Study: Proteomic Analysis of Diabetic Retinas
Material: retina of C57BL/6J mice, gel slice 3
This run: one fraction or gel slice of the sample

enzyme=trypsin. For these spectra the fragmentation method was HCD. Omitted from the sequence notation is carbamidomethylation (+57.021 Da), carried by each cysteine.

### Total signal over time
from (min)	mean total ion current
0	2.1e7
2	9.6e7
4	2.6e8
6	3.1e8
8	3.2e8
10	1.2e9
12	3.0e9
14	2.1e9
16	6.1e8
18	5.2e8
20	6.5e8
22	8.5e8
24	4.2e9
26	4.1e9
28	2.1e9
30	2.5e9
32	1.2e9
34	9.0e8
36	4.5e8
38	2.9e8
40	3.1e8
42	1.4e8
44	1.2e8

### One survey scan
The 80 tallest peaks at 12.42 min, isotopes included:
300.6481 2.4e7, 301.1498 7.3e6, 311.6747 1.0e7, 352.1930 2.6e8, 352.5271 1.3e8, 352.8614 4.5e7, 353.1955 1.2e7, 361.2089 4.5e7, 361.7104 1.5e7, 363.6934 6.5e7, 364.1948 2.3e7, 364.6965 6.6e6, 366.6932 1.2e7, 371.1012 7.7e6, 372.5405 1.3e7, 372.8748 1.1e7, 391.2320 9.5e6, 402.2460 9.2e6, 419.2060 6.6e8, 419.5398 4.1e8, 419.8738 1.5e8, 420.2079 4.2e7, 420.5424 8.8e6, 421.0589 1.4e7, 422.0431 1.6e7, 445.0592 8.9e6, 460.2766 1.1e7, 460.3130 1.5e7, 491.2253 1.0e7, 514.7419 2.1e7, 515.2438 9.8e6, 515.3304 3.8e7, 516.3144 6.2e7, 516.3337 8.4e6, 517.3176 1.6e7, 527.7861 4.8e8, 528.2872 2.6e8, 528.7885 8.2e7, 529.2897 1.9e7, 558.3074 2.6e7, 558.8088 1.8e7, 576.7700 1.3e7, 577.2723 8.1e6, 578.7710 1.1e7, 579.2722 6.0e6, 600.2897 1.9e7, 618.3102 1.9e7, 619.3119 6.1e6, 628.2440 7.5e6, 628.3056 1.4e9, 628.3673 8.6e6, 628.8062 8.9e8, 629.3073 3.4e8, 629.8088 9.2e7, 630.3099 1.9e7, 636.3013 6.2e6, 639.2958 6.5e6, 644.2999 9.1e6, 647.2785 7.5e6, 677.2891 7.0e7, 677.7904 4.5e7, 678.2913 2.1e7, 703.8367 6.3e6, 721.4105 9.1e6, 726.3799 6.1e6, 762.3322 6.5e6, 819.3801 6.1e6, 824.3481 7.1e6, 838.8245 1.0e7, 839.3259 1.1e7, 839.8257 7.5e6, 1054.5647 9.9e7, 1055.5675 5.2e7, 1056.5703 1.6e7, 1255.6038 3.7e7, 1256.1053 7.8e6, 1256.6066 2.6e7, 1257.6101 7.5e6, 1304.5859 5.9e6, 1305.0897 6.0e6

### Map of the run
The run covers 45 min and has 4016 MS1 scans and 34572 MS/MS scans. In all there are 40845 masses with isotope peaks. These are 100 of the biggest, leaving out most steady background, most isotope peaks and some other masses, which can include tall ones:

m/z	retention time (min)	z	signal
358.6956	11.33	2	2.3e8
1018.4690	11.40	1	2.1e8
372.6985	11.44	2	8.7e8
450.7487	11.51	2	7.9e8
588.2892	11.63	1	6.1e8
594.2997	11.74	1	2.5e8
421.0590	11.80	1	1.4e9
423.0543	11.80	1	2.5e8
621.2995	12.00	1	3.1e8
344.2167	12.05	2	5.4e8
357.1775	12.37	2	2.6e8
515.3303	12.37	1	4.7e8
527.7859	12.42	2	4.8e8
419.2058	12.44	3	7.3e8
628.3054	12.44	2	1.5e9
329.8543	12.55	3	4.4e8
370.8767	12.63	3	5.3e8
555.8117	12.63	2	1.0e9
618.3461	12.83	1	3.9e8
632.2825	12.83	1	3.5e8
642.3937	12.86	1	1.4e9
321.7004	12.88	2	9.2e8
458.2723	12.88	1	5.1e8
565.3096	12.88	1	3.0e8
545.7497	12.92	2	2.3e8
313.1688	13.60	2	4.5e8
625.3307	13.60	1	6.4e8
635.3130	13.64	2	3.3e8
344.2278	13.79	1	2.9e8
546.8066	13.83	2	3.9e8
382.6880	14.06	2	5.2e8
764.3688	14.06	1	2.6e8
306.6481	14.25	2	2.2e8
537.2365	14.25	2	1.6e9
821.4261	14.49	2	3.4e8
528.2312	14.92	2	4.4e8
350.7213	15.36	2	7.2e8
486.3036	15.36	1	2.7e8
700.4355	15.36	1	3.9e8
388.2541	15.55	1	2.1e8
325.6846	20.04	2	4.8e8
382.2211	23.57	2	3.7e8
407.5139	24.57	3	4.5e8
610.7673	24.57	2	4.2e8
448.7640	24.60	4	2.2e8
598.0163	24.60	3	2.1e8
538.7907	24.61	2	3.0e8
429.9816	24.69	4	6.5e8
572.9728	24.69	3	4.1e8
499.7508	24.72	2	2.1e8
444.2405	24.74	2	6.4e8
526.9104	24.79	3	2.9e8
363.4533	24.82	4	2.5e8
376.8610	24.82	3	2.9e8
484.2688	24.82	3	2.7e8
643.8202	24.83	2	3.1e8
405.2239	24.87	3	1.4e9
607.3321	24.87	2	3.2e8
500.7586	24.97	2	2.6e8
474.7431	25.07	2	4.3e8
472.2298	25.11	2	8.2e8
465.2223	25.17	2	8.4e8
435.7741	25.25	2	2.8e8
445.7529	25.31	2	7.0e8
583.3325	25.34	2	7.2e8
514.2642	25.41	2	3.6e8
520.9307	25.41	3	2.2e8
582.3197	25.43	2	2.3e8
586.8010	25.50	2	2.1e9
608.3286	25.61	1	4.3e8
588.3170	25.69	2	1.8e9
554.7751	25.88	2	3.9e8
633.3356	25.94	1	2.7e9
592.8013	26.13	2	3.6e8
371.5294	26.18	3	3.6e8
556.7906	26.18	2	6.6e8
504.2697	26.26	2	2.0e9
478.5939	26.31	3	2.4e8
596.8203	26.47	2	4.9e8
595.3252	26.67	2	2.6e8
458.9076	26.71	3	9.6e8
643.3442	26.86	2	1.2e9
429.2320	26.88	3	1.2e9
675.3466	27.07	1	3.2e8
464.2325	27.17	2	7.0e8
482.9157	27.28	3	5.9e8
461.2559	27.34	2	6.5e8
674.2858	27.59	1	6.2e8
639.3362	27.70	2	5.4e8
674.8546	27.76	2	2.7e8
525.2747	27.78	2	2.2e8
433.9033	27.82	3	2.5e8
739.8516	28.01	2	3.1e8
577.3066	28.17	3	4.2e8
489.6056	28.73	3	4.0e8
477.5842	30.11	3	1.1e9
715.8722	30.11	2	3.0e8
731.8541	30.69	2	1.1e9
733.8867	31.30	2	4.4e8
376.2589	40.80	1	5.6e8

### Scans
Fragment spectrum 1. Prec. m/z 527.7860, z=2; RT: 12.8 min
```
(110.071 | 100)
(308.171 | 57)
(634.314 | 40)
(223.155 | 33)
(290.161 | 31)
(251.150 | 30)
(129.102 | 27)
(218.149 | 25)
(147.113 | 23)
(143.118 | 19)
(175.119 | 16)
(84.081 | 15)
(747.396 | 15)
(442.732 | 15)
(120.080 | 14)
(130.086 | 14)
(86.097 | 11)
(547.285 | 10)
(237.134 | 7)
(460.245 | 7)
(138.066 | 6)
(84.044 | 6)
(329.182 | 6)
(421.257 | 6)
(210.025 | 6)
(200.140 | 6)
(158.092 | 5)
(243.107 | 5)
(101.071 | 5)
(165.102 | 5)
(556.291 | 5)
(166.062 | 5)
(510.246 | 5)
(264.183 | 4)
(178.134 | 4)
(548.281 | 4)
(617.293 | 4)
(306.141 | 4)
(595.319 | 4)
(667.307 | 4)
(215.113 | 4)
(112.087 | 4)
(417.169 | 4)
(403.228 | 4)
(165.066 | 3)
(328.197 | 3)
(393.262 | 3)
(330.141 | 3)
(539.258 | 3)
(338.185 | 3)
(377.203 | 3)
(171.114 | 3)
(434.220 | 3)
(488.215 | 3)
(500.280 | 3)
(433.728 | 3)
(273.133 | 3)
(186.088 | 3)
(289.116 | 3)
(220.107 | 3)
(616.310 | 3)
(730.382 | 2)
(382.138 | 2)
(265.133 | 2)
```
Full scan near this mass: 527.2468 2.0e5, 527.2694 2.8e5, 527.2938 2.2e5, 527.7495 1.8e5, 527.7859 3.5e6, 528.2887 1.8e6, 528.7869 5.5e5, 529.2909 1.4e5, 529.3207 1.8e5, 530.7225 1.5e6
Assignment: AVHLSSGGQAK 0.99
Source protein: Gamma-crystallin S (Crygs, O35486)
Peak labels: 147.113 y1+, 218.149 y2+, 403.228 y4+, 460.245 y5+, 547.285 y6+, 634.314 y7+, 747.396 y8+, 442.732 y9++, 171.114 b2+, 308.171 b3+, 421.257 b4+, 595.319 b6+, 129.102 y1-H2O+, 130.086 y1-NH3+, 200.140 y2-H2O+, 328.197 y3-H2O+, 329.182 y3-NH3+, 616.310 y7-H2O+, 617.293 y7-NH3+, 730.382 y8-NH3+, 433.728 y9-H2O++, 434.220 y9-NH3++, 290.161 b3-H2O+, 143.118 a2+, 393.262 a4+, 158.092 GQ-CO internal, 186.088 GQ internal, 223.155 HL-CO internal, 237.134 VH internal, 243.107 GGQ internal, 251.150 HL internal, 289.116 SSGG internal, 330.141 SGGQ internal, 84.044 immonium Q-NH3, 84.081 immonium K-NH3, 86.097 immonium L/I, 101.071 immonium Q, 110.071 immonium H

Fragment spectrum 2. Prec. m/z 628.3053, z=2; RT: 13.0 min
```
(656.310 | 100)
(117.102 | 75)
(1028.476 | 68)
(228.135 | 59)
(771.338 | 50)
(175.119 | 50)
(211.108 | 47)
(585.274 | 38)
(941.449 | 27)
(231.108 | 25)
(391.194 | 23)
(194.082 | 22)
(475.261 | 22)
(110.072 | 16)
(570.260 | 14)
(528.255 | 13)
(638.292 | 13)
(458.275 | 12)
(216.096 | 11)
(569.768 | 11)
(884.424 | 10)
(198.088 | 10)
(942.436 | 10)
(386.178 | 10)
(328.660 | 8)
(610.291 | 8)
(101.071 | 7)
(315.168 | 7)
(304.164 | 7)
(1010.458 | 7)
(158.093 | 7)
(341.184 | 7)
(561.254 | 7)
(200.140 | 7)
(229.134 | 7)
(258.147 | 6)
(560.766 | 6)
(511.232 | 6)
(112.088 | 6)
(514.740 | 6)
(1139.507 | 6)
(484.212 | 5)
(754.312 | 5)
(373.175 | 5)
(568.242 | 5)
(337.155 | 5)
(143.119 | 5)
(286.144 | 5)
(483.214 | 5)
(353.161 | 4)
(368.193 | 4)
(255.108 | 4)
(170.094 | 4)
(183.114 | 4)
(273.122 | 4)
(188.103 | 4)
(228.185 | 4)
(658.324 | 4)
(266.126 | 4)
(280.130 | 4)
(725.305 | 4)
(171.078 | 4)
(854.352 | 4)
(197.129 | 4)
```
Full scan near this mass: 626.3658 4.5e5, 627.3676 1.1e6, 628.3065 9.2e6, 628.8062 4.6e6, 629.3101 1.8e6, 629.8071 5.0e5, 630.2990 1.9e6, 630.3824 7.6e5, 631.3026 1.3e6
Assignment: VQSGLDAGHSER 0.99
Source protein: Alpha-crystallin A chain (Cryaa, P24622)
Peak labels: 175.119 y1+, 304.164 y2+, 391.194 y3+, 528.255 y4+, 585.274 y5+, 656.310 y6+, 328.660 y6++, 771.338 y7+, 386.178 y7++, 884.424 y8+, 941.449 y9+, 1028.476 y10+, 514.740 y10++, 228.135 b2+, 315.168 b3+, 158.093 y1-NH3+, 511.232 y4-NH3+, 568.242 y5-NH3+, 638.292 y6-H2O+, 754.312 y7-NH3+, 1010.458 y10-H2O+, 1139.507 y11-NH3+, 569.768 y11-H2O++, 570.260 y11-NH3++, 211.108 b2-NH3+, 200.140 a2+, 188.103 QS-CO internal, 198.088 QS-H2O internal, 216.096 QS internal, 258.147 SGL internal, 266.126 AGH internal, 373.175 SGLD internal, 101.071 immonium Q, 110.072 immonium H, 112.088 immonium R-NH3

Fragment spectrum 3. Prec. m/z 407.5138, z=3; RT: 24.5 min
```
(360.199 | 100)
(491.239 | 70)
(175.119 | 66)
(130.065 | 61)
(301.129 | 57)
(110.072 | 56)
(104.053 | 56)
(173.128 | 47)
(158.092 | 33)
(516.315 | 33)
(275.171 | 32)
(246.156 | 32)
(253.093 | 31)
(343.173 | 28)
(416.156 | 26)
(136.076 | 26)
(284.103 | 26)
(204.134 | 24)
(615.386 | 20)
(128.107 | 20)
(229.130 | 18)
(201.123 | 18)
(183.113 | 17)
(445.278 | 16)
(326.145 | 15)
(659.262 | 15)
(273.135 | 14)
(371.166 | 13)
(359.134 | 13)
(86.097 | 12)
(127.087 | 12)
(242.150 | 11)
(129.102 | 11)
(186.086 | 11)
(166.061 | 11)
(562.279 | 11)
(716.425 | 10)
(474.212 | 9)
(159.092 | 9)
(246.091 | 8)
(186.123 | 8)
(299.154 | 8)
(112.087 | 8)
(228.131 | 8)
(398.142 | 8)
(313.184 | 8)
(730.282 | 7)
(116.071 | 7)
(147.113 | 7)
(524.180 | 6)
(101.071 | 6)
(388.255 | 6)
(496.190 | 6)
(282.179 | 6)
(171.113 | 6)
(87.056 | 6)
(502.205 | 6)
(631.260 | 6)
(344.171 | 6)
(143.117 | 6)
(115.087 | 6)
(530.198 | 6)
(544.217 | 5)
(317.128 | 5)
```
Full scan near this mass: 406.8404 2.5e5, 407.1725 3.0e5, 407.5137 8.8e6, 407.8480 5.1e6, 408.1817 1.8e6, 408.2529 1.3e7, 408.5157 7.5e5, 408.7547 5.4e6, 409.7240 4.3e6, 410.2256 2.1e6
Assignment: YHDWGAMNAR 0.99
Source protein: Gamma-crystallin D (Crygd, P04342) (or a close relative)
Peak labels: 175.119 y1+, 246.156 y2+, 360.199 y3+, 491.239 y4+, 562.279 y5+, 301.129 b2+, 416.156 b3+, 659.262 b5+, 158.092 y1-NH3+, 229.130 y2-NH3+, 343.173 y3-NH3+, 474.212 y4-NH3+, 398.142 b3-H2O+, 273.135 a2+, 631.260 a5+, 186.086 NA internal, 246.091 MN internal, 253.093 HD internal, 317.128 AMN internal, 359.134 DWG internal, 496.190 HDWG internal, 87.056 immonium N, 104.053 immonium M, 110.072 immonium H, 112.087 immonium R-NH3, 136.076 immonium Y, 159.092 immonium W
Likely interfering peptide: VTVAGLAGK/2 at m/z 408.25, with 147.113 y1+, 201.123 b2+, 204.134 y2+, 275.171 y3+, 388.255 y4+, 445.278 y5+, 516.315 y6+, 615.386 y7+, 716.425 y8+

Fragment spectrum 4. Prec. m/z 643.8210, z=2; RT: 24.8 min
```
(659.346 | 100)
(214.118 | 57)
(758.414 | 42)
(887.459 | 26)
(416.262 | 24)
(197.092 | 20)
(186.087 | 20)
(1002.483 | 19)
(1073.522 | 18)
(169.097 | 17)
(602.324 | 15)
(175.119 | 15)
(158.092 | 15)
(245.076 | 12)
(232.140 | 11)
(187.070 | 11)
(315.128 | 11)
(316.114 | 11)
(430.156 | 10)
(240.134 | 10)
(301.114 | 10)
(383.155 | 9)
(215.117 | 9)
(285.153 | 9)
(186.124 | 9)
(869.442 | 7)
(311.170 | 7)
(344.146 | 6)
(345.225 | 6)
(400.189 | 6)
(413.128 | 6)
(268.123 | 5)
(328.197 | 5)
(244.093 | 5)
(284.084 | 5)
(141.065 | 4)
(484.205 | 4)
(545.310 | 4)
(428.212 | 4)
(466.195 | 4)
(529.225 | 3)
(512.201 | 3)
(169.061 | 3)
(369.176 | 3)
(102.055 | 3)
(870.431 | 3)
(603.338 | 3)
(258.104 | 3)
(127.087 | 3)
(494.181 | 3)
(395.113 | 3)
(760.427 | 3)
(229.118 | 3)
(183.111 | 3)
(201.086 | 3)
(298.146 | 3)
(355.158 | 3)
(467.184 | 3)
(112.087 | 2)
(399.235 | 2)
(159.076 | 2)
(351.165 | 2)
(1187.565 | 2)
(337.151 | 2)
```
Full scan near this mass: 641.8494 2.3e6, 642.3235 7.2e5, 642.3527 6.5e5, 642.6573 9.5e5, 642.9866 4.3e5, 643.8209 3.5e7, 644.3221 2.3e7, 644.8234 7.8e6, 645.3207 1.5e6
Assignment: VNADEVGGEALGR 0.99
Source protein: Beta-globin (Hbb-bs, A8DUK4)
Peak labels: 175.119 y1+, 232.140 y2+, 345.225 y3+, 416.262 y4+, 602.324 y6+, 659.346 y7+, 758.414 y8+, 887.459 y9+, 1002.483 y10+, 1073.522 y11+, 1187.565 y12+, 214.118 b2+, 285.153 b3+, 529.225 b5+, 158.092 y1-NH3+, 215.117 y2-NH3+, 328.197 y3-NH3+, 399.235 y4-NH3+, 869.442 y9-H2O+, 870.431 y9-NH3+, 197.092 b2-NH3+, 383.155 b4-NH3+, 512.201 b5-NH3+, 186.124 a2+, 159.076 AD-CO internal, 186.087 NA internal, 187.070 AD internal, 201.086 EA internal, 229.118 EV internal, 244.093 GGE internal, 245.076 DE internal, 301.114 NAD internal, 315.128 GGEA internal, 316.114 ADE internal, 344.146 DEV internal, 430.156 NADE internal, 102.055 immonium E, 112.087 immonium R-NH3

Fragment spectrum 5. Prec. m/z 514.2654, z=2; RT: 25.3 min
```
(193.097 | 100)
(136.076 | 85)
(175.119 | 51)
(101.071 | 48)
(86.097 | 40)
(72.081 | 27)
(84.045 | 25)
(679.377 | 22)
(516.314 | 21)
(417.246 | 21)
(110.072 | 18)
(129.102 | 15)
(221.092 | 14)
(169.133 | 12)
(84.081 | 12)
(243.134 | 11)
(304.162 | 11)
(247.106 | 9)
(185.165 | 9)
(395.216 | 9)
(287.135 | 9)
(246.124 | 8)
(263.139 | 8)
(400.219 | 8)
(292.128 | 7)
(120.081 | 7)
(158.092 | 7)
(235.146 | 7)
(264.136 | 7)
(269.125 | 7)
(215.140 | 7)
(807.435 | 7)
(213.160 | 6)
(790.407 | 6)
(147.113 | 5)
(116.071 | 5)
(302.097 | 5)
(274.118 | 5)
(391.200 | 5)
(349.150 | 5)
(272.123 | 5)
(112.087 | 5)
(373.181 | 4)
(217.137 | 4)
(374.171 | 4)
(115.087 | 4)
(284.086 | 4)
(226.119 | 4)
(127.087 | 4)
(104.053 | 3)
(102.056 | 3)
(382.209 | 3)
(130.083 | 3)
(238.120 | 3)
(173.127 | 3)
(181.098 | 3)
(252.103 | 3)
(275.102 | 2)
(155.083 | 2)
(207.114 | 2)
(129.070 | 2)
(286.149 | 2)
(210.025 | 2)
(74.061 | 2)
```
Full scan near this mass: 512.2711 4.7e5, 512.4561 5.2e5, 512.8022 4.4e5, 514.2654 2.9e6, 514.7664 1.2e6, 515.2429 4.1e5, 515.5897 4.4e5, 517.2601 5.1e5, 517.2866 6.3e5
Assignment: GYQYVLER 0.99
Source protein: Beta-crystallin A2 (Cryba2, Q9JJV1)
Peak labels: 175.119 y1+, 304.162 y2+, 417.246 y3+, 516.314 y4+, 679.377 y5+, 807.435 y6+, 221.092 b2+, 349.150 b3+, 158.092 y1-NH3+, 286.149 y2-H2O+, 287.135 y2-NH3+, 400.219 y3-NH3+, 790.407 y6-NH3+, 395.216 y6-H2O++, 193.097 a2+, 185.165 VL-CO internal, 213.160 VL internal, 215.140 LE-CO internal, 235.146 YV-CO internal, 243.134 LE internal, 263.139 YV internal, 264.136 YQ-CO internal, 292.128 YQ internal, 391.200 QYV internal, 72.081 immonium V, 84.045 immonium E-H2O, 86.097 immonium L/I, 101.071 immonium Q, 102.056 immonium E, 112.087 immonium R-NH3, 136.076 immonium Y

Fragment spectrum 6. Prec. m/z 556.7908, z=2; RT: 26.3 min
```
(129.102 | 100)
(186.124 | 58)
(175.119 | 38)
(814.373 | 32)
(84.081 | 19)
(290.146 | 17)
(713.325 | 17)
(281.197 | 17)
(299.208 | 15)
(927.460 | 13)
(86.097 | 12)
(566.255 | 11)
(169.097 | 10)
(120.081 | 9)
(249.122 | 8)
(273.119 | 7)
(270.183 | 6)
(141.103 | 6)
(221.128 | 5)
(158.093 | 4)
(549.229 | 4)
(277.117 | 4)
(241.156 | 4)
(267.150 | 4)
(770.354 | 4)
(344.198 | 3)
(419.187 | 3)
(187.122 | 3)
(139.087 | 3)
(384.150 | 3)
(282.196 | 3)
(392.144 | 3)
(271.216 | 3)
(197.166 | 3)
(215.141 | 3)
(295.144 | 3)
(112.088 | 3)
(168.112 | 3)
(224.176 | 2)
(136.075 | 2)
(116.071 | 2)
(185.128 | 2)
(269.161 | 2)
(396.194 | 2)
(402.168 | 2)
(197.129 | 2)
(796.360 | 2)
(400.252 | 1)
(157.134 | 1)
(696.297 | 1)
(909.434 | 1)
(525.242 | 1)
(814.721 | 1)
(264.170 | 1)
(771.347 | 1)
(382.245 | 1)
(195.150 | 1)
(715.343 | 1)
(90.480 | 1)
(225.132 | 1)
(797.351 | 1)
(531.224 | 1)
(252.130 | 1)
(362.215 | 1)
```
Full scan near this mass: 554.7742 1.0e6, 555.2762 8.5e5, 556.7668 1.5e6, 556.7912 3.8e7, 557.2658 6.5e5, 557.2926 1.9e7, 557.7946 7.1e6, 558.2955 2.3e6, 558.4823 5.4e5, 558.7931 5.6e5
Assignment: GKITFFEDR 0.99
Source protein: Gamma-crystallin C (Crygc, Q61597) (or a close relative)
Peak labels: 175.119 y1+, 290.146 y2+, 419.187 y3+, 566.255 y4+, 713.325 y5+, 814.373 y6+, 927.460 y7+, 186.124 b2+, 299.208 b3+, 400.252 b4+, 158.093 y1-NH3+, 273.119 y2-NH3+, 549.229 y4-NH3+, 696.297 y5-NH3+, 796.360 y6-H2O+, 797.351 y6-NH3+, 168.112 b2-H2O+, 169.097 b2-NH3+, 281.197 b3-H2O+, 382.245 b4-H2O+, 271.216 a3+, 197.129 IT-H2O internal, 215.141 IT internal, 221.128 TF-CO internal, 249.122 TF internal, 267.150 FF-CO internal, 277.117 FE internal, 295.144 FF internal, 392.144 FED internal, 396.194 TFF internal, 84.081 immonium K-NH3, 86.097 immonium L/I, 112.088 immonium R-NH3, 120.081 immonium F

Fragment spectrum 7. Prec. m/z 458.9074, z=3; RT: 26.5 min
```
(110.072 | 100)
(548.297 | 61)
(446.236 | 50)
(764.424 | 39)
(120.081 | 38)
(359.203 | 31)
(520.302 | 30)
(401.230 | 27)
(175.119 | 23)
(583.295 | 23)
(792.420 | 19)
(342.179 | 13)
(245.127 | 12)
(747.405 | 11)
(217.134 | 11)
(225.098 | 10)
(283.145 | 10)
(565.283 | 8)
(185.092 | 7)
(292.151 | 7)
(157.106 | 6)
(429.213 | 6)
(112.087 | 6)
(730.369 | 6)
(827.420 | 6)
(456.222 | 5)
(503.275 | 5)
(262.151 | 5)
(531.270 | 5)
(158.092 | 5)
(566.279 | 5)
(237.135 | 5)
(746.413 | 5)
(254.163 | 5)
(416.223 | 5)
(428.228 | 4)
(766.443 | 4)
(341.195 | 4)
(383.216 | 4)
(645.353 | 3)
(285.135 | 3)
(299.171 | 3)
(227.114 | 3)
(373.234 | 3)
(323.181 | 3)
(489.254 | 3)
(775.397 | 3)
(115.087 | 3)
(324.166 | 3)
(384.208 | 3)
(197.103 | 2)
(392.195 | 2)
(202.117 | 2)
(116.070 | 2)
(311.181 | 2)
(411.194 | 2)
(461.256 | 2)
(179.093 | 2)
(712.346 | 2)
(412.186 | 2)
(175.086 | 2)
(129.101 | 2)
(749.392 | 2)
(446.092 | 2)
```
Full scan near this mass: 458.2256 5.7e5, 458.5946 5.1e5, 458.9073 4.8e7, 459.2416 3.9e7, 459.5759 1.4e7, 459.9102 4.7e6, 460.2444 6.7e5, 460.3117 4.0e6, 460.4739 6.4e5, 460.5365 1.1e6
Assignment: RPFFPFHSPSR 0.99
Source protein: Alpha-crystallin B chain (Cryab, P23927)
Peak labels: 175.119 y1+, 262.151 y2+, 359.203 y3+, 446.236 y4+, 583.295 y5+, 292.151 y5++, 730.369 y6+, 827.420 y7+, 254.163 b2+, 401.230 b3+, 548.297 b4+, 645.353 b5+, 323.181 b5++, 792.420 b6+, 158.092 y1-NH3+, 245.127 y2-NH3+, 341.195 y3-H2O+, 342.179 y3-NH3+, 428.228 y4-H2O+, 429.213 y4-NH3+, 565.283 y5-H2O+, 283.145 y5-H2O++, 712.346 y6-H2O+, 237.135 b2-NH3+, 383.216 b3-H2O+, 384.208 b3-NH3+, 531.270 b4-NH3+, 775.397 b6-NH3+, 373.234 a3+, 520.302 a4+, 764.424 a6+, 185.092 SP internal, 197.103 HS-CO internal, 225.098 HS internal, 285.135 FH internal, 392.195 PFF internal, 110.072 immonium H, 112.087 immonium R-NH3, 120.081 immonium F

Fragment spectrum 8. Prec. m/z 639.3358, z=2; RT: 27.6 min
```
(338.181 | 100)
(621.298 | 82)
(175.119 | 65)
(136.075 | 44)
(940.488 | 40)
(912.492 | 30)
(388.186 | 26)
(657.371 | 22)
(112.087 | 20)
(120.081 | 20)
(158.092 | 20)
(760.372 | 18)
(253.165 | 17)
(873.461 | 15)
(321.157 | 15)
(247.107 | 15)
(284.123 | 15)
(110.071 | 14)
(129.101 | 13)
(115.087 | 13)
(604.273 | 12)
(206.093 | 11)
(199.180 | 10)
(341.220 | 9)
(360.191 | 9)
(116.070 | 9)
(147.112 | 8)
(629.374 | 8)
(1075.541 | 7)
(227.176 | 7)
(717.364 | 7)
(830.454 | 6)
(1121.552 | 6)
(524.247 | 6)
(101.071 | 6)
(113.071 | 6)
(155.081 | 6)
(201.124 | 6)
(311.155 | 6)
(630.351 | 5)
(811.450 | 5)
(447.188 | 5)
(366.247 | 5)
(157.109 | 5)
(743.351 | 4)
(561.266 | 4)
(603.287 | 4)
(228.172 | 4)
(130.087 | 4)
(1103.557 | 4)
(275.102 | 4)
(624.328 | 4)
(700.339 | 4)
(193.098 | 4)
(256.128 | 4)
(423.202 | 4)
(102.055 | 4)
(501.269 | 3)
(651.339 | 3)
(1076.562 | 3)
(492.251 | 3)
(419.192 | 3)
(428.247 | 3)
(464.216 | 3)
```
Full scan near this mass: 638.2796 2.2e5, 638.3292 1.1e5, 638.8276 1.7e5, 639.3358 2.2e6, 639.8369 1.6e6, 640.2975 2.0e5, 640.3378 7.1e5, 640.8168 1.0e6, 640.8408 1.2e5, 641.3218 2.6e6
Assignment: (pyro)-QYLLRPGEYR 0.99
Source protein: Gamma-crystallin B (Crygb, P04344) (or a close relative)
Peak labels: 175.119 y1+, 338.181 y2+, 524.247 y4+, 621.298 y5+, 311.155 y5++, 275.102 b2+, 388.186 b3+, 501.269 b4+, 657.371 b5+, 811.450 b7+, 940.488 b8+, 1103.557 b9+, 157.109 y1-H2O+, 158.092 y1-NH3+, 321.157 y2-NH3+, 603.287 y5-H2O+, 604.273 y5-NH3+, 760.372 y6-NH3+, 873.461 y7-NH3+, 247.107 a2+, 360.191 a3+, 629.374 a5+, 912.492 a8+, 155.081 PG internal, 199.180 LL-CO internal, 227.176 LL internal, 284.123 PGE internal, 447.188 PGEY internal, 101.071 immonium Q, 102.055 immonium E, 112.087 immonium R-NH3, 136.075 immonium Y

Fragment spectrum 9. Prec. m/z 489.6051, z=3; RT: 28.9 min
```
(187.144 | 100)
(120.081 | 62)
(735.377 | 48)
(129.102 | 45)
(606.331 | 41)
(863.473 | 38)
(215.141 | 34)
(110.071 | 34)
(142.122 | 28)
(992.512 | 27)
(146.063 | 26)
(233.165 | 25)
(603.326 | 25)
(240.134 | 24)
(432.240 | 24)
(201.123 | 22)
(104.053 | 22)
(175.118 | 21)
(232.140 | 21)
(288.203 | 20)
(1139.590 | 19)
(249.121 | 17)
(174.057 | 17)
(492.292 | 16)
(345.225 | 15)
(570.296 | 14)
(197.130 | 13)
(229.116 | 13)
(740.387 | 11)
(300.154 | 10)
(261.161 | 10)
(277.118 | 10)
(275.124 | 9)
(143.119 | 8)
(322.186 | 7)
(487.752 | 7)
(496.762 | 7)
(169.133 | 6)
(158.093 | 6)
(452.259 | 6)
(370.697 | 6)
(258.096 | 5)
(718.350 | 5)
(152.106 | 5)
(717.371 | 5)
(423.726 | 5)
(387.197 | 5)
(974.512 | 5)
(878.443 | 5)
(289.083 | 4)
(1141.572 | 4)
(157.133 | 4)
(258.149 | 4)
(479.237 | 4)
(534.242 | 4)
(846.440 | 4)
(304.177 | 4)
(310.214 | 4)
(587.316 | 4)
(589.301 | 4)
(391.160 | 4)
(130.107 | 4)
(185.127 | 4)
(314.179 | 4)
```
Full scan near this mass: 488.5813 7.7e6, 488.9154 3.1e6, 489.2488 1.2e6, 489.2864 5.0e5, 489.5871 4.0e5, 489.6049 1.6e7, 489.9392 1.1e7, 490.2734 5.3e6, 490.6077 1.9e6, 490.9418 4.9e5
Assignment: ITIFEKENFIGR 0.99
Source protein: Beta-crystallin A1 (Cryba1, P02525)
Peak labels: 175.118 y1+, 232.140 y2+, 345.225 y3+, 492.292 y4+, 606.331 y5+, 735.377 y6+, 863.473 y7+, 432.240 y7++, 992.512 y8+, 496.762 y8++, 1139.590 y9+, 570.296 y9++, 215.141 b2+, 158.093 y1-NH3+, 589.301 y5-NH3+, 717.371 y6-H2O+, 718.350 y6-NH3+, 846.440 y7-NH3+, 423.726 y7-NH3++, 974.512 y8-H2O+, 487.752 y8-H2O++, 197.130 b2-H2O+, 310.214 b3-H2O+, 187.144 a2+, 233.165 IF-CO internal, 249.121 FE-CO internal, 261.161 IF internal, 277.118 FE internal, 391.160 ENF internal, 120.081 immonium F

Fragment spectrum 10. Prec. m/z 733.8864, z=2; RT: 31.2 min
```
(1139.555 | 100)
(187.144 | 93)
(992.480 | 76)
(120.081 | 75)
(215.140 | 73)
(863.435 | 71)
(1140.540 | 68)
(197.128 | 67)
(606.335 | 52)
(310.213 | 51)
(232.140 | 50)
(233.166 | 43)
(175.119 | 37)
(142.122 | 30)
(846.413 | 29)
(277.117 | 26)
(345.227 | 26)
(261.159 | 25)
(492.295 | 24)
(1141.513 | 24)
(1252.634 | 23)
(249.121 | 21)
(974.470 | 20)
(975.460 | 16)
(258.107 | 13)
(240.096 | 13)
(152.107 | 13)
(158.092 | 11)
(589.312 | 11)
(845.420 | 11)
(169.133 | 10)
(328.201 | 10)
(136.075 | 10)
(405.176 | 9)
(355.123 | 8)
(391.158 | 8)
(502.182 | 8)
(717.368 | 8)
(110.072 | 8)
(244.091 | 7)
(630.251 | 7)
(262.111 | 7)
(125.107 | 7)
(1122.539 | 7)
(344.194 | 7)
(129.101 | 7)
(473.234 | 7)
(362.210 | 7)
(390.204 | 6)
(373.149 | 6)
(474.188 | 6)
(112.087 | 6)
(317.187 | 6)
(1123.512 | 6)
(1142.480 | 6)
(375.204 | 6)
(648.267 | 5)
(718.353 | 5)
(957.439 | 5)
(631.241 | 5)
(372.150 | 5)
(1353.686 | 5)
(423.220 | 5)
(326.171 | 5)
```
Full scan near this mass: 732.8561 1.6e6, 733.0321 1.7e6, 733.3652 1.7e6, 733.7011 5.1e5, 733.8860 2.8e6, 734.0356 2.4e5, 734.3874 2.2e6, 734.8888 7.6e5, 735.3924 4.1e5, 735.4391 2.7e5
Assignment: LTIFEQENFLGR 0.99
Source protein: Beta-crystallin A4 (Cryba4, Q9JJV0)
Peak labels: 175.119 y1+, 232.140 y2+, 345.227 y3+, 492.295 y4+, 606.335 y5+, 863.435 y7+, 992.480 y8+, 1139.555 y9+, 1252.634 y10+, 1353.686 y11+, 215.140 b2+, 975.460 b8+, 1122.539 b9+, 158.092 y1-NH3+, 328.201 y3-NH3+, 589.312 y5-NH3+, 717.368 y6-H2O+, 718.353 y6-NH3+, 845.420 y7-H2O+, 846.413 y7-NH3+, 423.220 y7-H2O++, 974.470 y8-H2O+, 197.128 b2-H2O+, 310.213 b3-H2O+, 187.144 a2+, 233.166 IF-CO internal, 240.096 EQ-H2O internal, 244.091 EN internal, 249.121 FE-CO internal, 258.107 EQ internal, 261.159 IF internal, 277.117 FE internal, 344.194 TIF-H2O internal, 362.210 TIF internal, 372.150 QEN internal, 375.204 NFL internal, 390.204 IFE internal, 405.176 FEQ internal, 112.087 immonium R-NH3, 120.081 immonium F

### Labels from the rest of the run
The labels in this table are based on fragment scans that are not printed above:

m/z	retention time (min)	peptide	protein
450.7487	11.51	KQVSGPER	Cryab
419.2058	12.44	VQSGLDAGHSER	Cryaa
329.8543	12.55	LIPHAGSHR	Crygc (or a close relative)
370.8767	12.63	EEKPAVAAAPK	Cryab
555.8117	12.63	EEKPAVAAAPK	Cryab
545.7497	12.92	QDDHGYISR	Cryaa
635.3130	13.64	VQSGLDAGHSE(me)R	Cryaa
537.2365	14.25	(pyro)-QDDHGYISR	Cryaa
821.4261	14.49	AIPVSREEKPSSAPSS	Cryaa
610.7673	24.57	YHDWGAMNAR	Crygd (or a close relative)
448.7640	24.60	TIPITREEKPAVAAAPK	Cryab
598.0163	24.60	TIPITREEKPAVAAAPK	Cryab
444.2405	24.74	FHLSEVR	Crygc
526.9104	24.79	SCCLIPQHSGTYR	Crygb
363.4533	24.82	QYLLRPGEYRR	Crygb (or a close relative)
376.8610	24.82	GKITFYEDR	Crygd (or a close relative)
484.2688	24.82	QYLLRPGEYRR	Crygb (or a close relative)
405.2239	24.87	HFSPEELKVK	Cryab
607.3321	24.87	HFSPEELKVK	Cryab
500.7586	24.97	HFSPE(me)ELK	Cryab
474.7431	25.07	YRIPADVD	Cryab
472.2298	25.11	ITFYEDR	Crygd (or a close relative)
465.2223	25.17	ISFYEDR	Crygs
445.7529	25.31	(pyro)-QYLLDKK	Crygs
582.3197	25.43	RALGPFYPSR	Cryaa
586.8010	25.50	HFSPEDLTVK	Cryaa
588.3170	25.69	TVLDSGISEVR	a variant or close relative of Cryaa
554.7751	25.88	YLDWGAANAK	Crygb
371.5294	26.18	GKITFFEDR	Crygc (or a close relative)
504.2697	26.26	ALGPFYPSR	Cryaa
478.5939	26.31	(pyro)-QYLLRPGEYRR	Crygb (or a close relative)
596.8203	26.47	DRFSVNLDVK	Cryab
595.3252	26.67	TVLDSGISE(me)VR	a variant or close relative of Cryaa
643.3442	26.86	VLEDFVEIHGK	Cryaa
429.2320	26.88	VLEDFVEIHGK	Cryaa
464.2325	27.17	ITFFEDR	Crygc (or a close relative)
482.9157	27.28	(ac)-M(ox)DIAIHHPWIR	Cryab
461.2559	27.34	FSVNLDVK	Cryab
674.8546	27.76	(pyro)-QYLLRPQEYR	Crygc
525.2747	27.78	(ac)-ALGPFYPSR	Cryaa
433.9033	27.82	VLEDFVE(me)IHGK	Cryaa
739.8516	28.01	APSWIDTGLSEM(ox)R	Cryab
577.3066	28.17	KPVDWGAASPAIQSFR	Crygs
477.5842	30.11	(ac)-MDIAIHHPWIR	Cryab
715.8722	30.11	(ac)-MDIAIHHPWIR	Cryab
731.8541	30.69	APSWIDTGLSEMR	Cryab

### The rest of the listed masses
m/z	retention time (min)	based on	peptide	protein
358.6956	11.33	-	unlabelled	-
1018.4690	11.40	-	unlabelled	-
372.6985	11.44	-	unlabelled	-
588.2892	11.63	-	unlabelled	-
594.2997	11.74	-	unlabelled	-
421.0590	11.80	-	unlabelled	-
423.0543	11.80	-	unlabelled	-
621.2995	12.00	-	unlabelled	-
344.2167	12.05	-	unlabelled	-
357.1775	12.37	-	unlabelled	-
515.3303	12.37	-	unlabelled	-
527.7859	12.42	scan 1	AVHLSSGGQAK	Crygs
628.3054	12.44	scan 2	VQSGLDAGHSER	Cryaa
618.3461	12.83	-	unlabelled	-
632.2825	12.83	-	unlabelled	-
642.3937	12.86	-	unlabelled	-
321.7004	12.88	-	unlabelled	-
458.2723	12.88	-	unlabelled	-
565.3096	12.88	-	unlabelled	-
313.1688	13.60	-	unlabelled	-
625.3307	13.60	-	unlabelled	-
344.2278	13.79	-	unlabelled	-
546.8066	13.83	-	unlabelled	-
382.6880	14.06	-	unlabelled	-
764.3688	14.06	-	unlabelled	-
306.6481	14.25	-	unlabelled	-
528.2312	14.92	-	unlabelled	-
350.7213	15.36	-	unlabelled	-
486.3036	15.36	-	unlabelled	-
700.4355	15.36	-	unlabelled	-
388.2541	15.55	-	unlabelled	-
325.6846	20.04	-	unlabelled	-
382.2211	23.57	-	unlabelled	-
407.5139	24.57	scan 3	YHDWGAMNAR	Crygd (or a close relative)
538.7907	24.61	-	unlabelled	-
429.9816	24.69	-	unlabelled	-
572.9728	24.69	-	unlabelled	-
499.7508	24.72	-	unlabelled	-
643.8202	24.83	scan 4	VNADEVGGEALGR	Hbb-bs
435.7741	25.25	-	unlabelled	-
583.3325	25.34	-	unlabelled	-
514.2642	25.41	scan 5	GYQYVLER	Cryba2
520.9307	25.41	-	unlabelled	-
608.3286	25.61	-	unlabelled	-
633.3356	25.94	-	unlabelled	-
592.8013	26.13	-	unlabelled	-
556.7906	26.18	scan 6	GKITFFEDR	Crygc (or a close relative)
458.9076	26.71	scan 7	RPFFPFHSPSR	Cryab
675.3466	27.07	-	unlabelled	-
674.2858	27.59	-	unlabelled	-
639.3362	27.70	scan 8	(pyro)-QYLLRPGEYR	Crygb (or a close relative)
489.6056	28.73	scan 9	ITIFEKENFIGR	Cryba1
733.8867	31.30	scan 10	LTIFEQENFLGR	Cryba4
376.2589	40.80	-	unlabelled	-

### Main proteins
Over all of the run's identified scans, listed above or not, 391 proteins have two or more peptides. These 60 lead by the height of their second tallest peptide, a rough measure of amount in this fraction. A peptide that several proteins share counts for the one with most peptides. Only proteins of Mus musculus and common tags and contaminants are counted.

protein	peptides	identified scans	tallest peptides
Alpha-crystallin A chain (Cryaa, P24622)	85	2448	2.1e9 2.0e9 1.8e9
Alpha-crystallin B chain (Cryab, P23927)	82	1889	2.1e9 1.4e9 1.1e9
Gamma-crystallin C (Crygc, Q61597)	43	309	8.6e8 7.0e8 6.6e8
Gamma-crystallin S (Crygs, O35486)	40	258	8.4e8 7.0e8 4.8e8
Gamma-crystallin D (Crygd, P04342)	22	244	8.2e8 4.5e8 4.0e8
Beta-crystallin A1 (Cryba1, P02525)	39	201	4.6e8 4.0e8 2.1e8
Gamma-crystallin B (Crygb, P04344)	19	83	5.4e8 3.9e8 2.9e8
Beta-globin (Hbb-bs, A8DUK4)	30	111	3.1e8 2.0e8 1.6e8
Beta-crystallin A4 (Cryba4, Q9JJV0)	25	270	4.4e8 1.8e8 9.8e7
Beta-crystallin A2 (Cryba2, Q9JJV1)	23	109	3.6e8 1.6e8 1.5e8
Trypsin (P00761, Sus scrofa), a common contaminant	21	77	8.0e8 1.1e8 9.5e7
Beta-crystallin B2 (Crybb2, P62696)	33	100	1.1e8 9.1e7 7.0e7
Ubiquitin-ribosomal protein eS31 fusion protein (Rps27a, P62983) (or a close relative)	10	175	1.4e8 8.0e7 6.9e7
Peptidyl-prolyl cis-trans isomerase A (Ppia, P17742)	21	123	2.9e8 6.9e7 5.9e7
Macrophage migration inhibitory factor (Mif, P34884)	6	20	7.0e7 6.8e7 5.7e7
Histone H2A type 1-B (H2ac4, C0HKE1) (or a close relative)	7	21	8.8e7 5.9e7 2.2e7
Alpha globin 1 (Hba-a1, Q91VB8)	17	83	1.3e8 5.5e7 5.4e7
Histone H4 (H4c1, P62806)	10	25	6.0e7 5.5e7 3.4e7
Peroxiredoxin-2 (Prdx2, Q61171)	13	45	8.1e7 4.9e7 4.6e7
Beta-A3/A1 crystallin protein (Cryba1, Q9QXC6)	6	27	1.0e8 4.4e7 3.5e7
Beta-crystallin B3 (Crybb3, Q9JJU9)	26	69	4.4e7 3.6e7 2.5e7
Phosphatidylethanolamine-binding protein 1 (Pebp1, P70296)	17	40	5.7e7 3.5e7 2.9e7
Peroxiredoxin-1 (Prdx1, P35700)	20	41	4.7e7 3.4e7 3.4e7
Histone H2B type 1-C/E/G (H2bc4, Q6ZWY9) (or a close relative)	7	32	1.0e8 3.3e7 2.4e7
Parkinson disease protein 7 homolog (Park7, Q99LX0)	15	35	8.4e7 3.2e7 2.6e7
Beta-synuclein (Sncb, Q91ZZ3)	6	50	5.8e7 3.1e7 1.5e7
Superoxide dismutase [Cu-Zn] (Sod1, P08228)	16	42	4.0e7 2.9e7 2.9e7
Fatty acid-binding protein 5 (Fabp5, Q05816)	19	71	5.3e7 2.7e7 2.5e7
Glutathione S-transferase P 1 (Gstp1, P19157)	11	27	6.5e7 2.6e7 2.5e7
Recoverin (Rcvrn, P34057)	21	71	3.6e7 2.3e7 1.9e7
Cofilin-1 (Cfl1, P18760)	17	46	5.9e7 2.3e7 2.1e7
Retinal rod rhodopsin-sensitive cGMP 3',5'-cyclic phosphodiesterase subunit gamma (Pde6g, P09174)	2	9	2.9e7 2.3e7
10 kDa heat shock protein, mitochondrial (Hspe1, Q64433)	9	23	2.1e7 2.1e7 1.6e7
Peroxiredoxin-5, mitochondrial (Prdx5, P99029)	14	45	2.1e7 2.0e7 1.5e7
Superoxide dismutase [Mn], mitochondrial (Sod2, P09671)	10	27	2.0e7 1.8e7 1.2e7
ATP synthase peripheral stalk subunit OSCP, mitochondrial (Atp5po, Q9DB20)	15	52	2.4e7 1.7e7 1.2e7
Grifin (Grifin, Q9D1U0)	6	27	2.2e7 1.7e7 1.4e7
Acyl-CoA-binding protein (Dbi, P31786)	9	25	1.8e7 1.7e7 1.0e7
Coactosin-like protein (Cotl1, Q9CQI6)	14	42	1.6e7 1.5e7 6.4e6
ADP-ribosylation factor 1 (Arf1, P84078)	13	41	2.2e7 1.5e7 7.8e6
Guanine nucleotide-binding protein G(T) subunit gamma-T1 (Gngt1, Q61012)	10	28	2.2e7 1.5e7 1.0e7
Odorant-binding protein 1a (Obp1a, Q9D3H2)	12	27	2.1e7 1.5e7 9.3e6
ATP synthase peripheral stalk subunit b, mitochondrial (Atp5pb, Q9CQQ7)	9	21	2.1e7 1.5e7 1.0e7
Retinoschisin (Rs1, Q9Z1L4)	8	25	3.4e7 1.4e7 1.2e7
Profilin-2 (Pfn2, Q9JJV2)	8	12	4.1e7 1.4e7 1.2e7
Histone H3.3 (H3-3a, P84244) (or a close relative)	4	21	1.5e7 1.3e7 1.1e7
Ras-related protein Rab-1A (Rab1a, P62821)	17	41	2.7e7 1.2e7 9.8e6
ADP-ribosylation factor-like protein 3 (Arl3, Q9WUL7)	14	28	3.6e7 1.2e7 1.1e7
Profilin-1 (Pfn1, P62962)	8	27	1.2e7 1.2e7 1.1e7
Cytochrome c, somatic (Cycs, P62897)	12	37	1.6e7 1.1e7 8.2e6
Ubiquitin-conjugating enzyme E2 N (Ube2n, P61089)	9	21	2.2e7 1.1e7 1.0e7
Gamma-crystallin A (Cryga, P04345)	8	20	2.9e7 1.1e7 8.0e6
Ras-related C3 botulinum toxin substrate 1 (Rac1, P63001)	8	10	2.7e7 1.0e7 9.6e6
Eukaryotic translation initiation factor 5A-1 (Eif5a, P63242)	9	16	1.0e7 9.5e6 4.9e6
Astrocytic phosphoprotein PEA-15 (Pea15, Q62048)	8	25	1.0e8 9.4e6 8.1e6
Nucleoside diphosphate kinase A (Nme1, P15532)	17	41	2.8e7 9.2e6 7.1e6
Hypoxanthine-guanine phosphoribosyltransferase (Hprt1, P00493)	10	21	1.0e7 9.2e6 8.7e6
Complexin-4 (Cplx4, Q80WM3)	12	30	2.7e7 8.7e6 7.6e6
Small nuclear ribonucleoprotein Sm D3 (Snrpd3, P62320)	2	4	1.0e7 8.7e6
Galectin-related protein (Lgalsl, Q8VED9)	7	10	8.6e6 8.6e6 4.0e6